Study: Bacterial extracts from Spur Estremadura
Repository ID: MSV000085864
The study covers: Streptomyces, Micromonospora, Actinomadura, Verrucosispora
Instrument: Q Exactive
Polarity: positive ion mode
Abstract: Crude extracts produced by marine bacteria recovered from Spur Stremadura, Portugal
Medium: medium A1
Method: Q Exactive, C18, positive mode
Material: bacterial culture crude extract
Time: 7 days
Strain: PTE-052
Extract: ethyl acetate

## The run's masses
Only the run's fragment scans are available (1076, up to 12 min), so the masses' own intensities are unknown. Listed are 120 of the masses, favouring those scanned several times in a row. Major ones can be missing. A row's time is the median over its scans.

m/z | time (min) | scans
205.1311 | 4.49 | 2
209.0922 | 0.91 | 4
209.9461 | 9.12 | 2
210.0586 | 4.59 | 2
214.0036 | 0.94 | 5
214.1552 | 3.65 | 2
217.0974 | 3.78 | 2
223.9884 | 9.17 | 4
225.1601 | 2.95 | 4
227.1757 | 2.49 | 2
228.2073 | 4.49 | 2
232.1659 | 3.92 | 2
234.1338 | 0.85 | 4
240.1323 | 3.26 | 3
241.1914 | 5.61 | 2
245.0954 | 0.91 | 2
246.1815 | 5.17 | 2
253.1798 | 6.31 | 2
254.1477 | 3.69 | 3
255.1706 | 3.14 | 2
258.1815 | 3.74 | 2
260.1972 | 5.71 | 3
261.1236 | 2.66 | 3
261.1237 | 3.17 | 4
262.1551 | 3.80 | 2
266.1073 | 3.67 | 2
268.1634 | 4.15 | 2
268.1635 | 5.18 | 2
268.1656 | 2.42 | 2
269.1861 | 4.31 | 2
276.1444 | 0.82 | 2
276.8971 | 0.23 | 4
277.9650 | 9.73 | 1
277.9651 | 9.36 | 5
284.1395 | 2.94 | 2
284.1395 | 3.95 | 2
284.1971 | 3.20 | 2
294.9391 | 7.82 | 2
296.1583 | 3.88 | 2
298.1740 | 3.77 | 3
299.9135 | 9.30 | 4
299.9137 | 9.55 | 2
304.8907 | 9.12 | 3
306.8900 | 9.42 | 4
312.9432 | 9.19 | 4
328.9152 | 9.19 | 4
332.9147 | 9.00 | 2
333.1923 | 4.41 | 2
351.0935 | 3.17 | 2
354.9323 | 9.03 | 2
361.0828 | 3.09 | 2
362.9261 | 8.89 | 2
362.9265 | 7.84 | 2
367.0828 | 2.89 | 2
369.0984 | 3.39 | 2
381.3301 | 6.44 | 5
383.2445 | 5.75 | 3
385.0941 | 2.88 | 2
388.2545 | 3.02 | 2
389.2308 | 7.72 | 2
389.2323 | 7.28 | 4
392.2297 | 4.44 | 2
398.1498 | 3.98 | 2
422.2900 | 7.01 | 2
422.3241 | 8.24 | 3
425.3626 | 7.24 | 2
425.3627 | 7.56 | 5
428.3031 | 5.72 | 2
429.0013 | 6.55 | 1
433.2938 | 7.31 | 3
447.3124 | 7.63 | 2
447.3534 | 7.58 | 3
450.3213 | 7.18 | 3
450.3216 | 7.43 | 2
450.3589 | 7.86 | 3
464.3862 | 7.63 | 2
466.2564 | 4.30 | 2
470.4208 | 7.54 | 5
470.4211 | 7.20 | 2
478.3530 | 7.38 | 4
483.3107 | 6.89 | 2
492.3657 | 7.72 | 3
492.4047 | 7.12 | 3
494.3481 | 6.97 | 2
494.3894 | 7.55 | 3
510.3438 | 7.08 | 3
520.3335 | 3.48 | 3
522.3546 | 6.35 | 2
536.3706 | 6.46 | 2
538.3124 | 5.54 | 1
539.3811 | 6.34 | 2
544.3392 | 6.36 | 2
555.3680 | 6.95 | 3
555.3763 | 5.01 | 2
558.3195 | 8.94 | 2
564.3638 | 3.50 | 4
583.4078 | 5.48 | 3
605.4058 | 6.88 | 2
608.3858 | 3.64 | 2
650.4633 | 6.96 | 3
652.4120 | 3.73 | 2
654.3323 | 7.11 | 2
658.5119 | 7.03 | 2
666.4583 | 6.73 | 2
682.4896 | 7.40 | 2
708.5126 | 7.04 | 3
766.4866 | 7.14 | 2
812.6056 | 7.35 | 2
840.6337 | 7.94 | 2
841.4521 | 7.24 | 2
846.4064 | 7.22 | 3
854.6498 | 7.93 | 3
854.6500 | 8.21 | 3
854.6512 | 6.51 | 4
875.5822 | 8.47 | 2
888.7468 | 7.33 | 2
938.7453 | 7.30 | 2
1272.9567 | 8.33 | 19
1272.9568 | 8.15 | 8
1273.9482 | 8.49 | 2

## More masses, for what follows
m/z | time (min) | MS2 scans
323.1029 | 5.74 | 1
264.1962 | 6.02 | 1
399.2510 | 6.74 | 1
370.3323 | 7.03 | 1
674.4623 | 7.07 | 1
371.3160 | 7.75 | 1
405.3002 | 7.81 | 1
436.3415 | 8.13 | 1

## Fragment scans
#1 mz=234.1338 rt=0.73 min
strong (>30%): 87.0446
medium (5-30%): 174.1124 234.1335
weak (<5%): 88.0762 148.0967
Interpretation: [M+H]+ of C10H19NO5; best candidate, uncertain: 2-[2-acetyloxyethyl(2-hydroxyethyl)amino]ethyl acetate, CC(=O)OCCN(CCO)CCOC(C)=O. Likely class: Carboxylic acids and derivatives.
Chance of each structure for C10H19NO5 [M+H]+:
  2-[2-acetyloxyethyl(2-hydroxyethyl)amino]ethyl acetate, CC(=O)OCCN(CCO)CCOC(C)=O (0.64)
  none of these (0.36)
Peak assignments:
  87.0446: C4H7O2+ loss of C6H13NO3
  174.1124: C8H16NO3+ loss of C2H4O2
  234.1335: C10H20NO5+ (precursor)

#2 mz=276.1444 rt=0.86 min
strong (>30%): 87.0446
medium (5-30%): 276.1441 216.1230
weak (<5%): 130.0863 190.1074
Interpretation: [M+H]+ of C12H21NO6, probably 2-[bis(2-acetyloxyethyl)amino]ethyl acetate, CC(=O)OCCN(CCOC(C)=O)CCOC(C)=O. Likely class: Carboxylic acids and derivatives.
Chance of each structure for C12H21NO6 [M+H]+:
  2-[bis(2-acetyloxyethyl)amino]ethyl acetate, CC(=O)OCCN(CCOC(C)=O)CCOC(C)=O (0.76)
  none of these (0.24)
Peak assignments:
  87.0446: C4H7O2+ (piece *CCOC(C)=O)
  216.1230: C10H18NO4+ (piece *CCN(CCOC(C)=O)CCOC(C)=O)
  276.1441: C12H22NO6+ (precursor)

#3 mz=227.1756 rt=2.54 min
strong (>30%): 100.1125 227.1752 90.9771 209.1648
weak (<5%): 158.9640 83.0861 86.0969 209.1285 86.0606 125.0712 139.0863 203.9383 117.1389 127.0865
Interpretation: [M+H]+ of C12H22N2O2; best candidate, uncertain: 1,8-diazacyclotetradecane-2,7-dione, O=C1CCCCC(=O)NCCCCCCN1.
Chance of each structure for C12H22N2O2 [M+H]+:
  1,8-diazacyclotetradecane-2,7-dione, O=C1CCCCC(=O)NCCCCCCN1 (0.65)
  none of these (0.35)
Peak assignments:
  100.1125: C6H14N+ loss of C6H9NO2
  209.1648: C12H21N2O+ loss of H2O
  227.1752: C12H23N2O2+ (precursor)

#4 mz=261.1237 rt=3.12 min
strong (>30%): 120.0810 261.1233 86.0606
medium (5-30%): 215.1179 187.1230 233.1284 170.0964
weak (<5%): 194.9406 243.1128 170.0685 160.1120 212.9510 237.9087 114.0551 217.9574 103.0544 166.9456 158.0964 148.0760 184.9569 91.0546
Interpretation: [M+H]+ of C14H16N2O3. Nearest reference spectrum cyclo(-L-Phe-D-6-Hyp), O=C1C(Cc2ccccc2)NC(=O)C2(O)CCCN12; the fit is partial, so an isomer is as likely. Compound class: Organic acids and derivatives > Carboxylic acids and derivatives.
Peak assignments:
  86.0606: C4H8NO+ loss of C10H9NO2
  91.0546: C7H7+ loss of C7H10N2O3
  103.0544: C8H7+ loss of C6H10N2O3
  114.0551: C5H8NO2+ loss of C9H9NO
  120.0810: C8H10N+ loss of C6H7NO3
  148.0760: C9H10NO+ loss of C5H7NO2
  160.1120: C11H14N+ loss of C3H3NO3
  170.0964: C12H12N+ loss of C2H5NO3
  187.1230: C12H15N2+ loss of C2H2O3
  215.1179: C13H15N2O+ loss of CH2O2
  261.1233: C14H17N2O3+ (precursor)

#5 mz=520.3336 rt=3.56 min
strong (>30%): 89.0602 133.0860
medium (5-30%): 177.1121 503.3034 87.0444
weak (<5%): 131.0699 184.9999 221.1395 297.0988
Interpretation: Neutral formula C22H46O12 ([M+NH4]+); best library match undecaethylene glycol, SMILES OCCOCCOCCOCCOCCOCCOCCOCCOCCOCCOCCO. (Organooxygen compounds).
Peak assignments:
  87.0444: C4H7O2+
  89.0602: C4H9O2+ (piece *CCOCCO)
  131.0699: C6H11O3+
  133.0860: C6H13O3+ (piece *CCOCCOCCO)
  177.1121: C8H17O4+ (piece *CCOCCOCCOCCO)
  221.1395: C10H21O5+ (piece *CCOCCOCCOCCOCCO)

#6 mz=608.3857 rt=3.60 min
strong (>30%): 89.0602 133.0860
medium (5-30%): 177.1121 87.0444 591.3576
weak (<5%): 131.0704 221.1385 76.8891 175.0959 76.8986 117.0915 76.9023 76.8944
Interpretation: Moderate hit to HO-PEG13-OH, OCCOCCOCCOCCOCCOCCOCCOCCOCCOCCOCCOCCOCCO; C26H54O14 as [M+NH4]+. The formula is firmer than the structure.
Peak assignments:
  87.0444: C4H7O2+
  89.0602: C4H9O2+
  117.0915: C6H13O2+
  133.0860: C6H13O3+
  177.1121: C8H17O4+
  221.1385: C10H21O5+

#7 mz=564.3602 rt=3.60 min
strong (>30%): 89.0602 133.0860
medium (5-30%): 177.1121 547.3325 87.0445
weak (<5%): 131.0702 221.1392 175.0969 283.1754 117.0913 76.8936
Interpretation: Level 2: dodecaethylene glycol | C24H50O13 | [M+NH4]+ | OCCOCCOCCOCCOCCOCCOCCOCCOCCOCCOCCOCCO. Class: Organic oxygen compounds / Organooxygen compounds.
Peak assignments:
  87.0445: C4H7O2+
  89.0602: C4H9O2+ (piece *CCOCCO)
  117.0913: C6H13O2+
  131.0702: C6H11O3+
  133.0860: C6H13O3+ (piece *CCOCCOCCO)
  175.0969: C8H15O4+
  177.1121: C8H17O4+ (piece *CCOCCOCCOCCO)
  221.1392: C10H21O5+ (piece *CCOCCOCCOCCOCCO)
  547.3325: C24H51O13+ loss of NH3

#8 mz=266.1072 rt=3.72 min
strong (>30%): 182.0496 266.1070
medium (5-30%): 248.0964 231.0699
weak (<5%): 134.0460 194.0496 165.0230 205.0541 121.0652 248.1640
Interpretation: [M+H]+ of C11H15N5OS, probably CSc1nc(NCC=C(C)CO)c2[nH]cnc2n1. Likely class: Imidazopyrimidines.
Chance of each structure for C11H15N5OS [M+H]+:
  CSc1nc(NCC=C(C)CO)c2[nH]cnc2n1 (0.80)
  none of these (0.20)
Peak assignments:
  182.0496: C6H8N5S+ (piece *Nc1nc(SC)nc2nc[nH]c12)
  231.0699: C11H11N4S+ loss of H2O + NH3
  248.0964: C11H14N5S+ loss of H2O
  266.1070: C11H16N5OS+ (precursor)

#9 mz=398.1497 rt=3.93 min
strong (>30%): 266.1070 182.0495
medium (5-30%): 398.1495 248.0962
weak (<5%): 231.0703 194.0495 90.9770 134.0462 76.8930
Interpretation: [M+H]+ of C16H23N5O5S, probably 2-Methylthioribosyl-trans-zeatin, CSc1nc(NCC=C(C)CO)c2ncn(C3OC(CO)C(O)C3O)c2n1.
Chance of each structure for C16H23N5O5S [M+H]+:
  2-Methylthioribosyl-trans-zeatin, CSc1nc(NCC=C(C)CO)c2ncn(C3OC(CO)C(O)C3O)c2n1 (0.71)
  none of these (0.29)
Peak assignments:
  182.0495: C6H8N5S+
  231.0703: C11H11N4S+ loss of C5H13NO5
  266.1070: C11H16N5OS+ (piece *n1cnc2c(NCC=C(C)CO)nc(SC)nc21)
  398.1495: C16H24N5O5S+ (precursor)

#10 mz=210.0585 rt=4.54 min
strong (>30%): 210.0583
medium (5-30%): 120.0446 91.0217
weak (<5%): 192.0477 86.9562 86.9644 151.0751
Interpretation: [M+H]+ of C10H11NO2S; best candidate, uncertain: Aerugine, OCC1CSC(c2ccccc2O)=N1. Likely class: Phenols.
Chance of each structure for C10H11NO2S [M+H]+:
  Aerugine, OCC1CSC(c2ccccc2O)=N1 (0.61)
  none of these (0.39)
Peak assignments:
  91.0217: C3H7OS+ loss of C7H5NO
  120.0446: C7H6NO+ loss of C3H6OS
  192.0477: C10H10NOS+ loss of H2O
  210.0583: C10H12NO2S+ (precursor)

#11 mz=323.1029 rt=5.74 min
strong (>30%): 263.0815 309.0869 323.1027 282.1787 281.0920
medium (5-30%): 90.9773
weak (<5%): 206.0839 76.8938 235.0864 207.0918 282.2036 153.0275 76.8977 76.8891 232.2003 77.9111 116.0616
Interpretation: [M+H]+ of C18H14N2O4; best candidate, uncertain: COC(=O)c1cc2c([nH]c3ccccc32)c(-c2ccc(CO)o2)n1.
Chance of each structure for C18H14N2O4 [M+H]+:
  COC(=O)c1cc2c([nH]c3ccccc32)c(-c2ccc(CO)o2)n1 (0.61)
  none of these (0.39)
Peak assignments:
  263.0815: C16H11N2O2+ loss of C2H4O2
  281.0920: C16H13N2O3+ loss of C2H2O
  309.0869: C17H13N2O4+ loss of CH2
  323.1027: C18H15N2O4+ (precursor)

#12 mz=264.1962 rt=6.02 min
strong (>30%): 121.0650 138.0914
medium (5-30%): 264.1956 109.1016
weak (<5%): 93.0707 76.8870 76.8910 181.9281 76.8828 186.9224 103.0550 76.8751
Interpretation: Best structure, with high confidence: N-[2-(4-hydroxyphenyl)ethyl]octanamide, CCCCCCCC(=O)NCCc1ccc(O)cc1 (C16H25NO2, [M+H]+). Likely class: Phenols.
Chance of each structure for C16H25NO2 [M+H]+:
  N-[2-(4-hydroxyphenyl)ethyl]octanamide, CCCCCCCC(=O)NCCc1ccc(O)cc1 (0.91)
  none of these (0.09)
Peak assignments:
  109.1016: C8H13+ loss of C8H13NO2
  121.0650: C8H9O+ loss of C8H17NO
  138.0914: C8H12NO+ loss of C8H14O
  264.1956: C16H26NO2+ (precursor)

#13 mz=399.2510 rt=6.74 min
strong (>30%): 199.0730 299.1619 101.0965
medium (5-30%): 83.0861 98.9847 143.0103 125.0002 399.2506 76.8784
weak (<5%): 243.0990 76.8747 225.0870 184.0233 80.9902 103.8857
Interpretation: [M+H]+ of Tri(butoxyethyl)phosphate (C18H39O7P); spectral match. CCCCOCCOP(=O)(OCCOCCCC)OCCOCCCC No standard was run, so an isomer is possible. Compound class: Organic acids and derivatives > Organic phosphoric acids and derivatives.
Peak assignments:
  83.0861: C6H11+
  98.9847: H4O4P+
  101.0965: C6H13O+ (piece *CCOCCCC)
  125.0002: C2H6O4P+
  143.0103: C2H8O5P+
  199.0730: C6H16O5P+
  243.0990: C8H20O6P+ loss of C10H20O
  299.1619: C12H28O6P+ (piece *OP(=O)(OCCOCCCC)OCCOCCCC)
  399.2506: C18H40O7P+ (precursor)

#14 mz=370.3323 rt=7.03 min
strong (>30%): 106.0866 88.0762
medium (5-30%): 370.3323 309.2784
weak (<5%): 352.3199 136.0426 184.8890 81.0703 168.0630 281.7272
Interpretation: Probably FA 18:1 amide of diethanolamine, C22H43NO3, as [M+H]+.
Peak assignments:
  88.0762: C4H10NO+
  106.0866: C4H12NO2+
  309.2784: C20H37O2+ loss of C2H7NO
  370.3323: C22H44NO3+ (precursor)

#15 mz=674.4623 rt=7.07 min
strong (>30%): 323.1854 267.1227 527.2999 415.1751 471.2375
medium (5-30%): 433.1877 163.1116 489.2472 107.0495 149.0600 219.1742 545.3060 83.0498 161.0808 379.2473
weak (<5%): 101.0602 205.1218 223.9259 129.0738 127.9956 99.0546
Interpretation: [M+NH4]+ of C39H60O8, probably CC(C)(C)c1cc(CCC(=O)OCC(CO)(CO)COC(=O)CCc2cc(C(C)(C)C)c(O)c(C(C)(C)C)c2)cc(C(C)(C)C)c1O. Likely class: Benzene and substituted derivatives.
Chance of each structure for C39H60O8 [M+NH4]+:
  CC(C)(C)c1cc(CCC(=O)OCC(CO)(CO)COC(=O)CCc2cc(C(C)(C)C)c(O)c(C(C)(C)C)c2)cc(C(C)(C)C)c1O (0.77)
  none of these (0.23)
Peak assignments:
  83.0498: C5H7O+
  101.0602: C5H9O2+
  107.0495: C7H7O+ hydroxybenzyl
  149.0600: C9H9O2+
  161.0808: C7H13O4+
  163.1116: C11H15O+
  219.1742: C15H23O+ (piece *Cc1cc(C(C)(C)C)c(O)c(C(C)(C)C)c1)
  267.1227: C14H19O5+
  323.1854: C18H27O5+
  379.2473: C22H35O5+
  433.1877: C23H29O8+
  489.2472: C27H37O8+ loss of C12H27N

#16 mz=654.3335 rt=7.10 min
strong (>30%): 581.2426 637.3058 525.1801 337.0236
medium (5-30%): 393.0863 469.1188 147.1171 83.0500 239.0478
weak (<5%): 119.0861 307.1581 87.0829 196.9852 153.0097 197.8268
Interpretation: [M+NH4]+ of C33H50O8P2; best candidate, uncertain: CC(C)(C)c1ccc(OP2(=O)OCC3(CO2)COP(=O)(Oc2ccc(C(C)(C)C)cc2C(C)(C)C)OC3)c(C(C)(C)C)c1. Likely class: Organic phosphoric acids and derivatives.
Chance of each structure for C33H50O8P2 [M+NH4]+:
  CC(C)(C)c1ccc(OP2(=O)OCC3(CO2)COP(=O)(Oc2ccc(C(C)(C)C)cc2C(C)(C)C)OC3)c(C(C)(C)C)c1 (0.66)
  none of these (0.34)
Peak assignments:
  83.0500: C5H7O+
  147.1171: C11H15+
  239.0478: C11H12O4P+
  337.0236: C11H15O8P2+
  393.0863: C15H23O8P2+
  469.1188: C21H27O8P2+ loss of C12H27N
  525.1801: C25H35O8P2+ loss of C8H19N
  581.2426: C29H43O8P2+ loss of C4H11N
  637.3058: C33H51O8P2+ loss of NH3

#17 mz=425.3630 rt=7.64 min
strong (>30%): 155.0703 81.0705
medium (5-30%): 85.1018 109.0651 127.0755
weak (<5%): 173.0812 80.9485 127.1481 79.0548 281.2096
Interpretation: [M+H]+ of C26H48O4, probably DINCH, CC(C)CCCCCCOC(=O)C1CCCCC1C(=O)OCCCCCCC(C)C. Likely class: Fatty Acyls.
Chance of each structure for C26H48O4 [M+H]+:
  DINCH, CC(C)CCCCCCOC(=O)C1CCCCC1C(=O)OCCCCCCC(C)C (0.82)
  dinonyl cyclohexane-1,2-dicarboxylate, CCCCCCCCCOC(=O)C1CCCCC1C(=O)OCCCCCCCCC (0.04)
  none of these (0.14)
Peak assignments:
  81.0705: C6H9+
  85.1018: C6H13+ (piece *CCCC(C)C)
  109.0651: C7H9O+
  127.0755: C7H11O2+
  155.0703: C8H11O3+
  173.0812: C8H13O4+

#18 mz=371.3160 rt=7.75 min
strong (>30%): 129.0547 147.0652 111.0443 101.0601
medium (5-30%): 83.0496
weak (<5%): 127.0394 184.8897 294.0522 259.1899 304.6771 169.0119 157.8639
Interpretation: Di(2-ethylhexyl) adipate, C22H42O4, [M+H]+, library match (level 2). SMILES CCCCC(CC)COC(=O)CCCCC(=O)OCC(CC)CCCC Regioisomers cannot be ruled out by MS2. Class: Fatty Acyls.
Peak assignments:
  83.0496: C5H7O+
  101.0601: C5H9O2+
  111.0443: C6H7O2+
  129.0547: C6H9O3+
  147.0652: C6H11O4+
  259.1899: C14H27O4+ (piece *OC(=O)CCCCC(=O)OCC(CC)CCCC)

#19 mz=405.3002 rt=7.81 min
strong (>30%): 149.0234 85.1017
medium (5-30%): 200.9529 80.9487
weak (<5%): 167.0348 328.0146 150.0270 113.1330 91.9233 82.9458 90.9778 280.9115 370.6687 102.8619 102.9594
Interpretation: Tentatively 2-O-(6-methylheptyl) 1-O-nonyl benzene-1,2-dicarboxylate, CCCCCCCCCOC(=O)c1ccccc1C(=O)OCCCCCC(C)C or a related isomer (C25H40O4, [M+H]+). Likely class: Benzene and substituted derivatives.
Peak assignments:
  85.1017: C6H13+
  149.0234: C8H5O3+
  167.0348: C8H7O4+

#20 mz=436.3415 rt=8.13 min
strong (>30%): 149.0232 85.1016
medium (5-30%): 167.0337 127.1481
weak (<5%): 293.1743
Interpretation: Likely Diisononyl phthalate, CC(C)CCCCCCOC(=O)c1ccccc1C(=O)OCCCCCCC(C)C or a close isomer (C26H42O4, [M+NH4]+). Likely class: Benzene and substituted derivatives.
Peak assignments:
  85.1016: C6H13+
  127.1481: C9H19+
  149.0232: C8H5O3+
  167.0337: C8H7O4+
  293.1743: C17H25O4+ loss of C9H21N

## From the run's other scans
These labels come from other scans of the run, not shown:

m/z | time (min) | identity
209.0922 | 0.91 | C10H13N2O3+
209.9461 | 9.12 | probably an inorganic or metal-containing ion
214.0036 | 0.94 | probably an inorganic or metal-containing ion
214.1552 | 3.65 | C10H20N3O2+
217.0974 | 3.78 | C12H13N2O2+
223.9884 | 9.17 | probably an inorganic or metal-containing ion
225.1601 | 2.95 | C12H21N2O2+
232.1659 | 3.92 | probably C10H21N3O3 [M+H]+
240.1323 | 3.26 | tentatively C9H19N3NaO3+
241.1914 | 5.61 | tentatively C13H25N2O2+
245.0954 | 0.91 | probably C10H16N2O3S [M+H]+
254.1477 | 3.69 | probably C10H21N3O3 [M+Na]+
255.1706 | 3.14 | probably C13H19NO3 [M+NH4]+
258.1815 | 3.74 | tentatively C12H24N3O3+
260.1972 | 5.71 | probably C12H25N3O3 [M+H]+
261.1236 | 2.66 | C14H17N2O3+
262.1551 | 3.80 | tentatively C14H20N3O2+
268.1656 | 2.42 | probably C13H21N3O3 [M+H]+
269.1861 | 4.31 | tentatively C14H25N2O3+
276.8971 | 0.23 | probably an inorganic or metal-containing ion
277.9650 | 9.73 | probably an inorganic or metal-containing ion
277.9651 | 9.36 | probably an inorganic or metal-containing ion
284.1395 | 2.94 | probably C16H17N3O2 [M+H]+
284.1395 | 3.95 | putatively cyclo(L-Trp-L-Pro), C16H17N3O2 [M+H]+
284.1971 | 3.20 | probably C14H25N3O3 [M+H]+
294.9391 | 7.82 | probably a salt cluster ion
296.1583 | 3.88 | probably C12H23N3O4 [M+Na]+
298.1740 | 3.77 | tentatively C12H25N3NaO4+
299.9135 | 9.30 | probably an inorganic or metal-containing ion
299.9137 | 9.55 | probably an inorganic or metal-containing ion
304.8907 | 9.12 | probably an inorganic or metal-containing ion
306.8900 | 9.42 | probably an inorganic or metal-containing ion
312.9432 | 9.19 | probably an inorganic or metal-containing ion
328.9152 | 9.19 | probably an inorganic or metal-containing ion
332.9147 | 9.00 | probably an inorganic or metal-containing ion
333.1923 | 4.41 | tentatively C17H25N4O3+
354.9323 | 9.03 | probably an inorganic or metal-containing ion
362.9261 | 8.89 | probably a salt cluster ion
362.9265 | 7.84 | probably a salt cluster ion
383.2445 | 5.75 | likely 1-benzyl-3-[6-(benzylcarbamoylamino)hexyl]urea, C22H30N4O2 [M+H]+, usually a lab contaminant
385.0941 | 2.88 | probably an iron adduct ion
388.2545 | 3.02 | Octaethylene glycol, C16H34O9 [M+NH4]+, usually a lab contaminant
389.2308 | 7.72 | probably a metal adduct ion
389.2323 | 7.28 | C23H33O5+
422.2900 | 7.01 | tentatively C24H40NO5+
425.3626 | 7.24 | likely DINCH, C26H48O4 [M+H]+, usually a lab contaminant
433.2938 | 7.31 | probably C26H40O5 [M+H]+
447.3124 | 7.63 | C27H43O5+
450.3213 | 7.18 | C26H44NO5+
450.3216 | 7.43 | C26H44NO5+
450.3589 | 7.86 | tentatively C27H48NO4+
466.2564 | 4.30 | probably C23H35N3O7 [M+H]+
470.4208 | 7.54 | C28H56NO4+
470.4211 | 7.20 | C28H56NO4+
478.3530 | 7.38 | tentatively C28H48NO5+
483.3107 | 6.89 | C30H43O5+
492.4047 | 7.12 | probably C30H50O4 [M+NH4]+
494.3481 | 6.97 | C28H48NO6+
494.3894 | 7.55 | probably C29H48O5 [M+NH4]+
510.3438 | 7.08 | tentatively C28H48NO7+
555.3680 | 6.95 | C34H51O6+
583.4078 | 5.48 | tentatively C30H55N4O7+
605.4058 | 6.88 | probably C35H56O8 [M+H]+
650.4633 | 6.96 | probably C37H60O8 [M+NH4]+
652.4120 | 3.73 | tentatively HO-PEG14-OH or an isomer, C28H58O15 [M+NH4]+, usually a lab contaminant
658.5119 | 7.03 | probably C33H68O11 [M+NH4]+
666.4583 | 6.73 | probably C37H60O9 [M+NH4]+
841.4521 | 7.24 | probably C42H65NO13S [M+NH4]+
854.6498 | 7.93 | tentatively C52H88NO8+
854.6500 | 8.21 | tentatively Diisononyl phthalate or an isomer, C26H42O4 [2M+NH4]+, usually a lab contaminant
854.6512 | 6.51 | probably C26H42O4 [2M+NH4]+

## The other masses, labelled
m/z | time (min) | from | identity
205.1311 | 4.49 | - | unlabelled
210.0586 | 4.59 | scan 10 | tentatively Aerugine, C10H11NO2S [M+H]+
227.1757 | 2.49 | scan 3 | tentatively 1,8-diazacyclotetradecane-2,7-dione, C12H22N2O2 [M+H]+, usually a lab contaminant
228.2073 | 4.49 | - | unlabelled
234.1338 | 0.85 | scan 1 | tentatively 2-[2-acetyloxyethyl(2-hydroxyethyl)amino]ethyl acetate, C10H19NO5 [M+H]+
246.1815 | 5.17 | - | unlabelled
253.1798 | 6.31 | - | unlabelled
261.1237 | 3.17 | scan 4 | tentatively cyclo(-L-Phe-D-6-Hyp) or an isomer, C14H16N2O3 [M+H]+
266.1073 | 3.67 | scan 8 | likely CSc1nc(NCC=C(C)CO)c2[nH]cnc2n1, C11H15N5OS [M+H]+
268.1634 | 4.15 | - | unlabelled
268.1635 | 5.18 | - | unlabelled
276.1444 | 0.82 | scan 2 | likely 2-[bis(2-acetyloxyethyl)amino]ethyl acetate, C12H21NO6 [M+H]+, usually a lab contaminant
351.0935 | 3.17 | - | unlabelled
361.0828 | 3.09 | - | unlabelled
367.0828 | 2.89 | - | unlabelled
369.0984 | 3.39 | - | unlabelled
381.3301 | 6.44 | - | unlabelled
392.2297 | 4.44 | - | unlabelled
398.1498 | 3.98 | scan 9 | likely 2-Methylthioribosyl-trans-zeatin, C16H23N5O5S [M+H]+
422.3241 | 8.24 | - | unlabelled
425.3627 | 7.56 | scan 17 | likely DINCH, C26H48O4 [M+H]+, usually a lab contaminant
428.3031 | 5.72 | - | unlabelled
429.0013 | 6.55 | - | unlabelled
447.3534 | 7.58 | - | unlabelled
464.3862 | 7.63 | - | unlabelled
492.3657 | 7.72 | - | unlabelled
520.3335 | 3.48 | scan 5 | putatively undecaethylene glycol, C22H46O12 [M+NH4]+, usually a lab contaminant
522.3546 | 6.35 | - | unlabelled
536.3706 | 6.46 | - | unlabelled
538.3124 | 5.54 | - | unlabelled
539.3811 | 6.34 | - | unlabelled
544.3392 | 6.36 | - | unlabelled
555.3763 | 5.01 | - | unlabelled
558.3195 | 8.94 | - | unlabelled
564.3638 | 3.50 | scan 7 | putatively dodecaethylene glycol, C24H50O13 [M+NH4]+, usually a lab contaminant
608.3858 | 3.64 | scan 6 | tentatively HO-PEG13-OH or an isomer, C26H54O14 [M+NH4]+, usually a lab contaminant
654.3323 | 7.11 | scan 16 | tentatively CC(C)(C)c1ccc(OP2(=O)OCC3(CO2)COP(=O)(Oc2ccc(C(C)(C)C)cc2C(C)(C)C)OC3)c(C(C)(C)C)c1, C33H50O8P2 [M+NH4]+, usually a lab contaminant
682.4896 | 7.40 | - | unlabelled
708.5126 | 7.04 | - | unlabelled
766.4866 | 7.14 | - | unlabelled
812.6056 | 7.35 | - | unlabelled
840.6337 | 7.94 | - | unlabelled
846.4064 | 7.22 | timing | probably [M+Na]+ of the molecule that gives 841.4521 (C42H65NO13S)
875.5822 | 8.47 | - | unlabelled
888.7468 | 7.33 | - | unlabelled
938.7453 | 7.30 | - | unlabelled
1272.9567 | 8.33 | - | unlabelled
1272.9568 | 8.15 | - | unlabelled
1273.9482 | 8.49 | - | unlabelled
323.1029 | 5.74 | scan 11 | tentatively COC(=O)c1cc2c([nH]c3ccccc32)c(-c2ccc(CO)o2)n1, C18H14N2O4 [M+H]+
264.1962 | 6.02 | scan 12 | N-[2-(4-hydroxyphenyl)ethyl]octanamide, C16H25NO2 [M+H]+
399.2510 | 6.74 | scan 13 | putatively Tri(butoxyethyl)phosphate, C18H39O7P [M+H]+, usually a lab contaminant
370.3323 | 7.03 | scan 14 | likely FA 18:1 amide of diethanolamine, C22H43NO3 [M+H]+, usually a lab contaminant
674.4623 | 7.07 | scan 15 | likely CC(C)(C)c1cc(CCC(=O)OCC(CO)(CO)COC(=O)CCc2cc(C(C)(C)C)c(O)c(C(C)(C)C)c2)cc(C(C)(C)C)c1O, C39H60O8 [M+NH4]+, usually a lab contaminant
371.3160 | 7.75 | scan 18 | putatively Di(2-ethylhexyl) adipate, C22H42O4 [M+H]+, usually a lab contaminant
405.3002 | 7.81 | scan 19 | tentatively 2-O-(6-methylheptyl) 1-O-nonyl benzene-1,2-dicarboxylate or an isomer, C25H40O4 [M+H]+, usually a lab contaminant
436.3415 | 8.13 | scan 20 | likely Diisononyl phthalate or an isomer, C26H42O4 [M+NH4]+, usually a lab contaminant

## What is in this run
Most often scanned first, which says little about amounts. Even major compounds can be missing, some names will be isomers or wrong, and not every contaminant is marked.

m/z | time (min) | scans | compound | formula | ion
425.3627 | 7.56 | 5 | likely DINCH, usually a lab contaminant | C26H48O4 | [M+H]+
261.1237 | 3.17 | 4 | tentatively cyclo(-L-Phe-D-6-Hyp) or an isomer | C14H16N2O3 | [M+H]+
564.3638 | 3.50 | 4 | putatively dodecaethylene glycol, usually a lab contaminant | C24H50O13 | [M+NH4]+
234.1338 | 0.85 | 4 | tentatively 2-[2-acetyloxyethyl(2-hydroxyethyl)amino]ethyl acetate | C10H19NO5 | [M+H]+
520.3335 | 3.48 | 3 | putatively undecaethylene glycol, usually a lab contaminant | C22H46O12 | [M+NH4]+
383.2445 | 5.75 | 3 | likely 1-benzyl-3-[6-(benzylcarbamoylamino)hexyl]urea, usually a lab contaminant | C22H30N4O2 | [M+H]+
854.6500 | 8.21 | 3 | tentatively Diisononyl phthalate or an isomer, usually a lab contaminant | C26H42O4 | [2M+NH4]+
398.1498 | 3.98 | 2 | likely 2-Methylthioribosyl-trans-zeatin | C16H23N5O5S | [M+H]+
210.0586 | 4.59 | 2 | tentatively Aerugine | C10H11NO2S | [M+H]+
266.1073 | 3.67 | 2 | likely CSc1nc(NCC=C(C)CO)c2[nH]cnc2n1 | C11H15N5OS | [M+H]+
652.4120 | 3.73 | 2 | tentatively HO-PEG14-OH or an isomer, usually a lab contaminant | C28H58O15 | [M+NH4]+
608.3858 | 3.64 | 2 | tentatively HO-PEG13-OH or an isomer, usually a lab contaminant | C26H54O14 | [M+NH4]+
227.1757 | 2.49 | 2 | tentatively 1,8-diazacyclotetradecane-2,7-dione, usually a lab contaminant | C12H22N2O2 | [M+H]+
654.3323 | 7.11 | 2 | tentatively CC(C)(C)c1ccc(OP2(=O)OCC3(CO2)COP(=O)(Oc2ccc(C(C)(C)C)cc2C(C)(C)C)OC3)c(C(C)(C)C)c1, usually a lab contaminant | C33H50O8P2 | [M+NH4]+
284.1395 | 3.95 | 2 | putatively cyclo(L-Trp-L-Pro) | C16H17N3O2 | [M+H]+
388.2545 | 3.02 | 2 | Octaethylene glycol, usually a lab contaminant | C16H34O9 | [M+NH4]+
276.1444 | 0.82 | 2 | likely 2-[bis(2-acetyloxyethyl)amino]ethyl acetate, usually a lab contaminant | C12H21NO6 | [M+H]+
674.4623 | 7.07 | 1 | likely CC(C)(C)c1cc(CCC(=O)OCC(CO)(CO)COC(=O)CCc2cc(C(C)(C)C)c(O)c(C(C)(C)C)c2)cc(C(C)(C)C)c1O, usually a lab contaminant | C39H60O8 | [M+NH4]+
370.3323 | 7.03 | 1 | likely FA 18:1 amide of diethanolamine, usually a lab contaminant | C22H43NO3 | [M+H]+
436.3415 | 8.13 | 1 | likely Diisononyl phthalate or an isomer, usually a lab contaminant | C26H42O4 | [M+NH4]+
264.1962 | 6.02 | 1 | N-[2-(4-hydroxyphenyl)ethyl]octanamide | C16H25NO2 | [M+H]+
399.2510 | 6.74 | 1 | putatively Tri(butoxyethyl)phosphate, usually a lab contaminant | C18H39O7P | [M+H]+
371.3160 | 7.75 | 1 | putatively Di(2-ethylhexyl) adipate, usually a lab contaminant | C22H42O4 | [M+H]+
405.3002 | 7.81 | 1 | tentatively 2-O-(6-methylheptyl) 1-O-nonyl benzene-1,2-dicarboxylate or an isomer, usually a lab contaminant | C25H40O4 | [M+H]+
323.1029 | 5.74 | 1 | tentatively COC(=O)c1cc2c([nH]c3ccccc32)c(-c2ccc(CO)o2)n1 | C18H14N2O4 | [M+H]+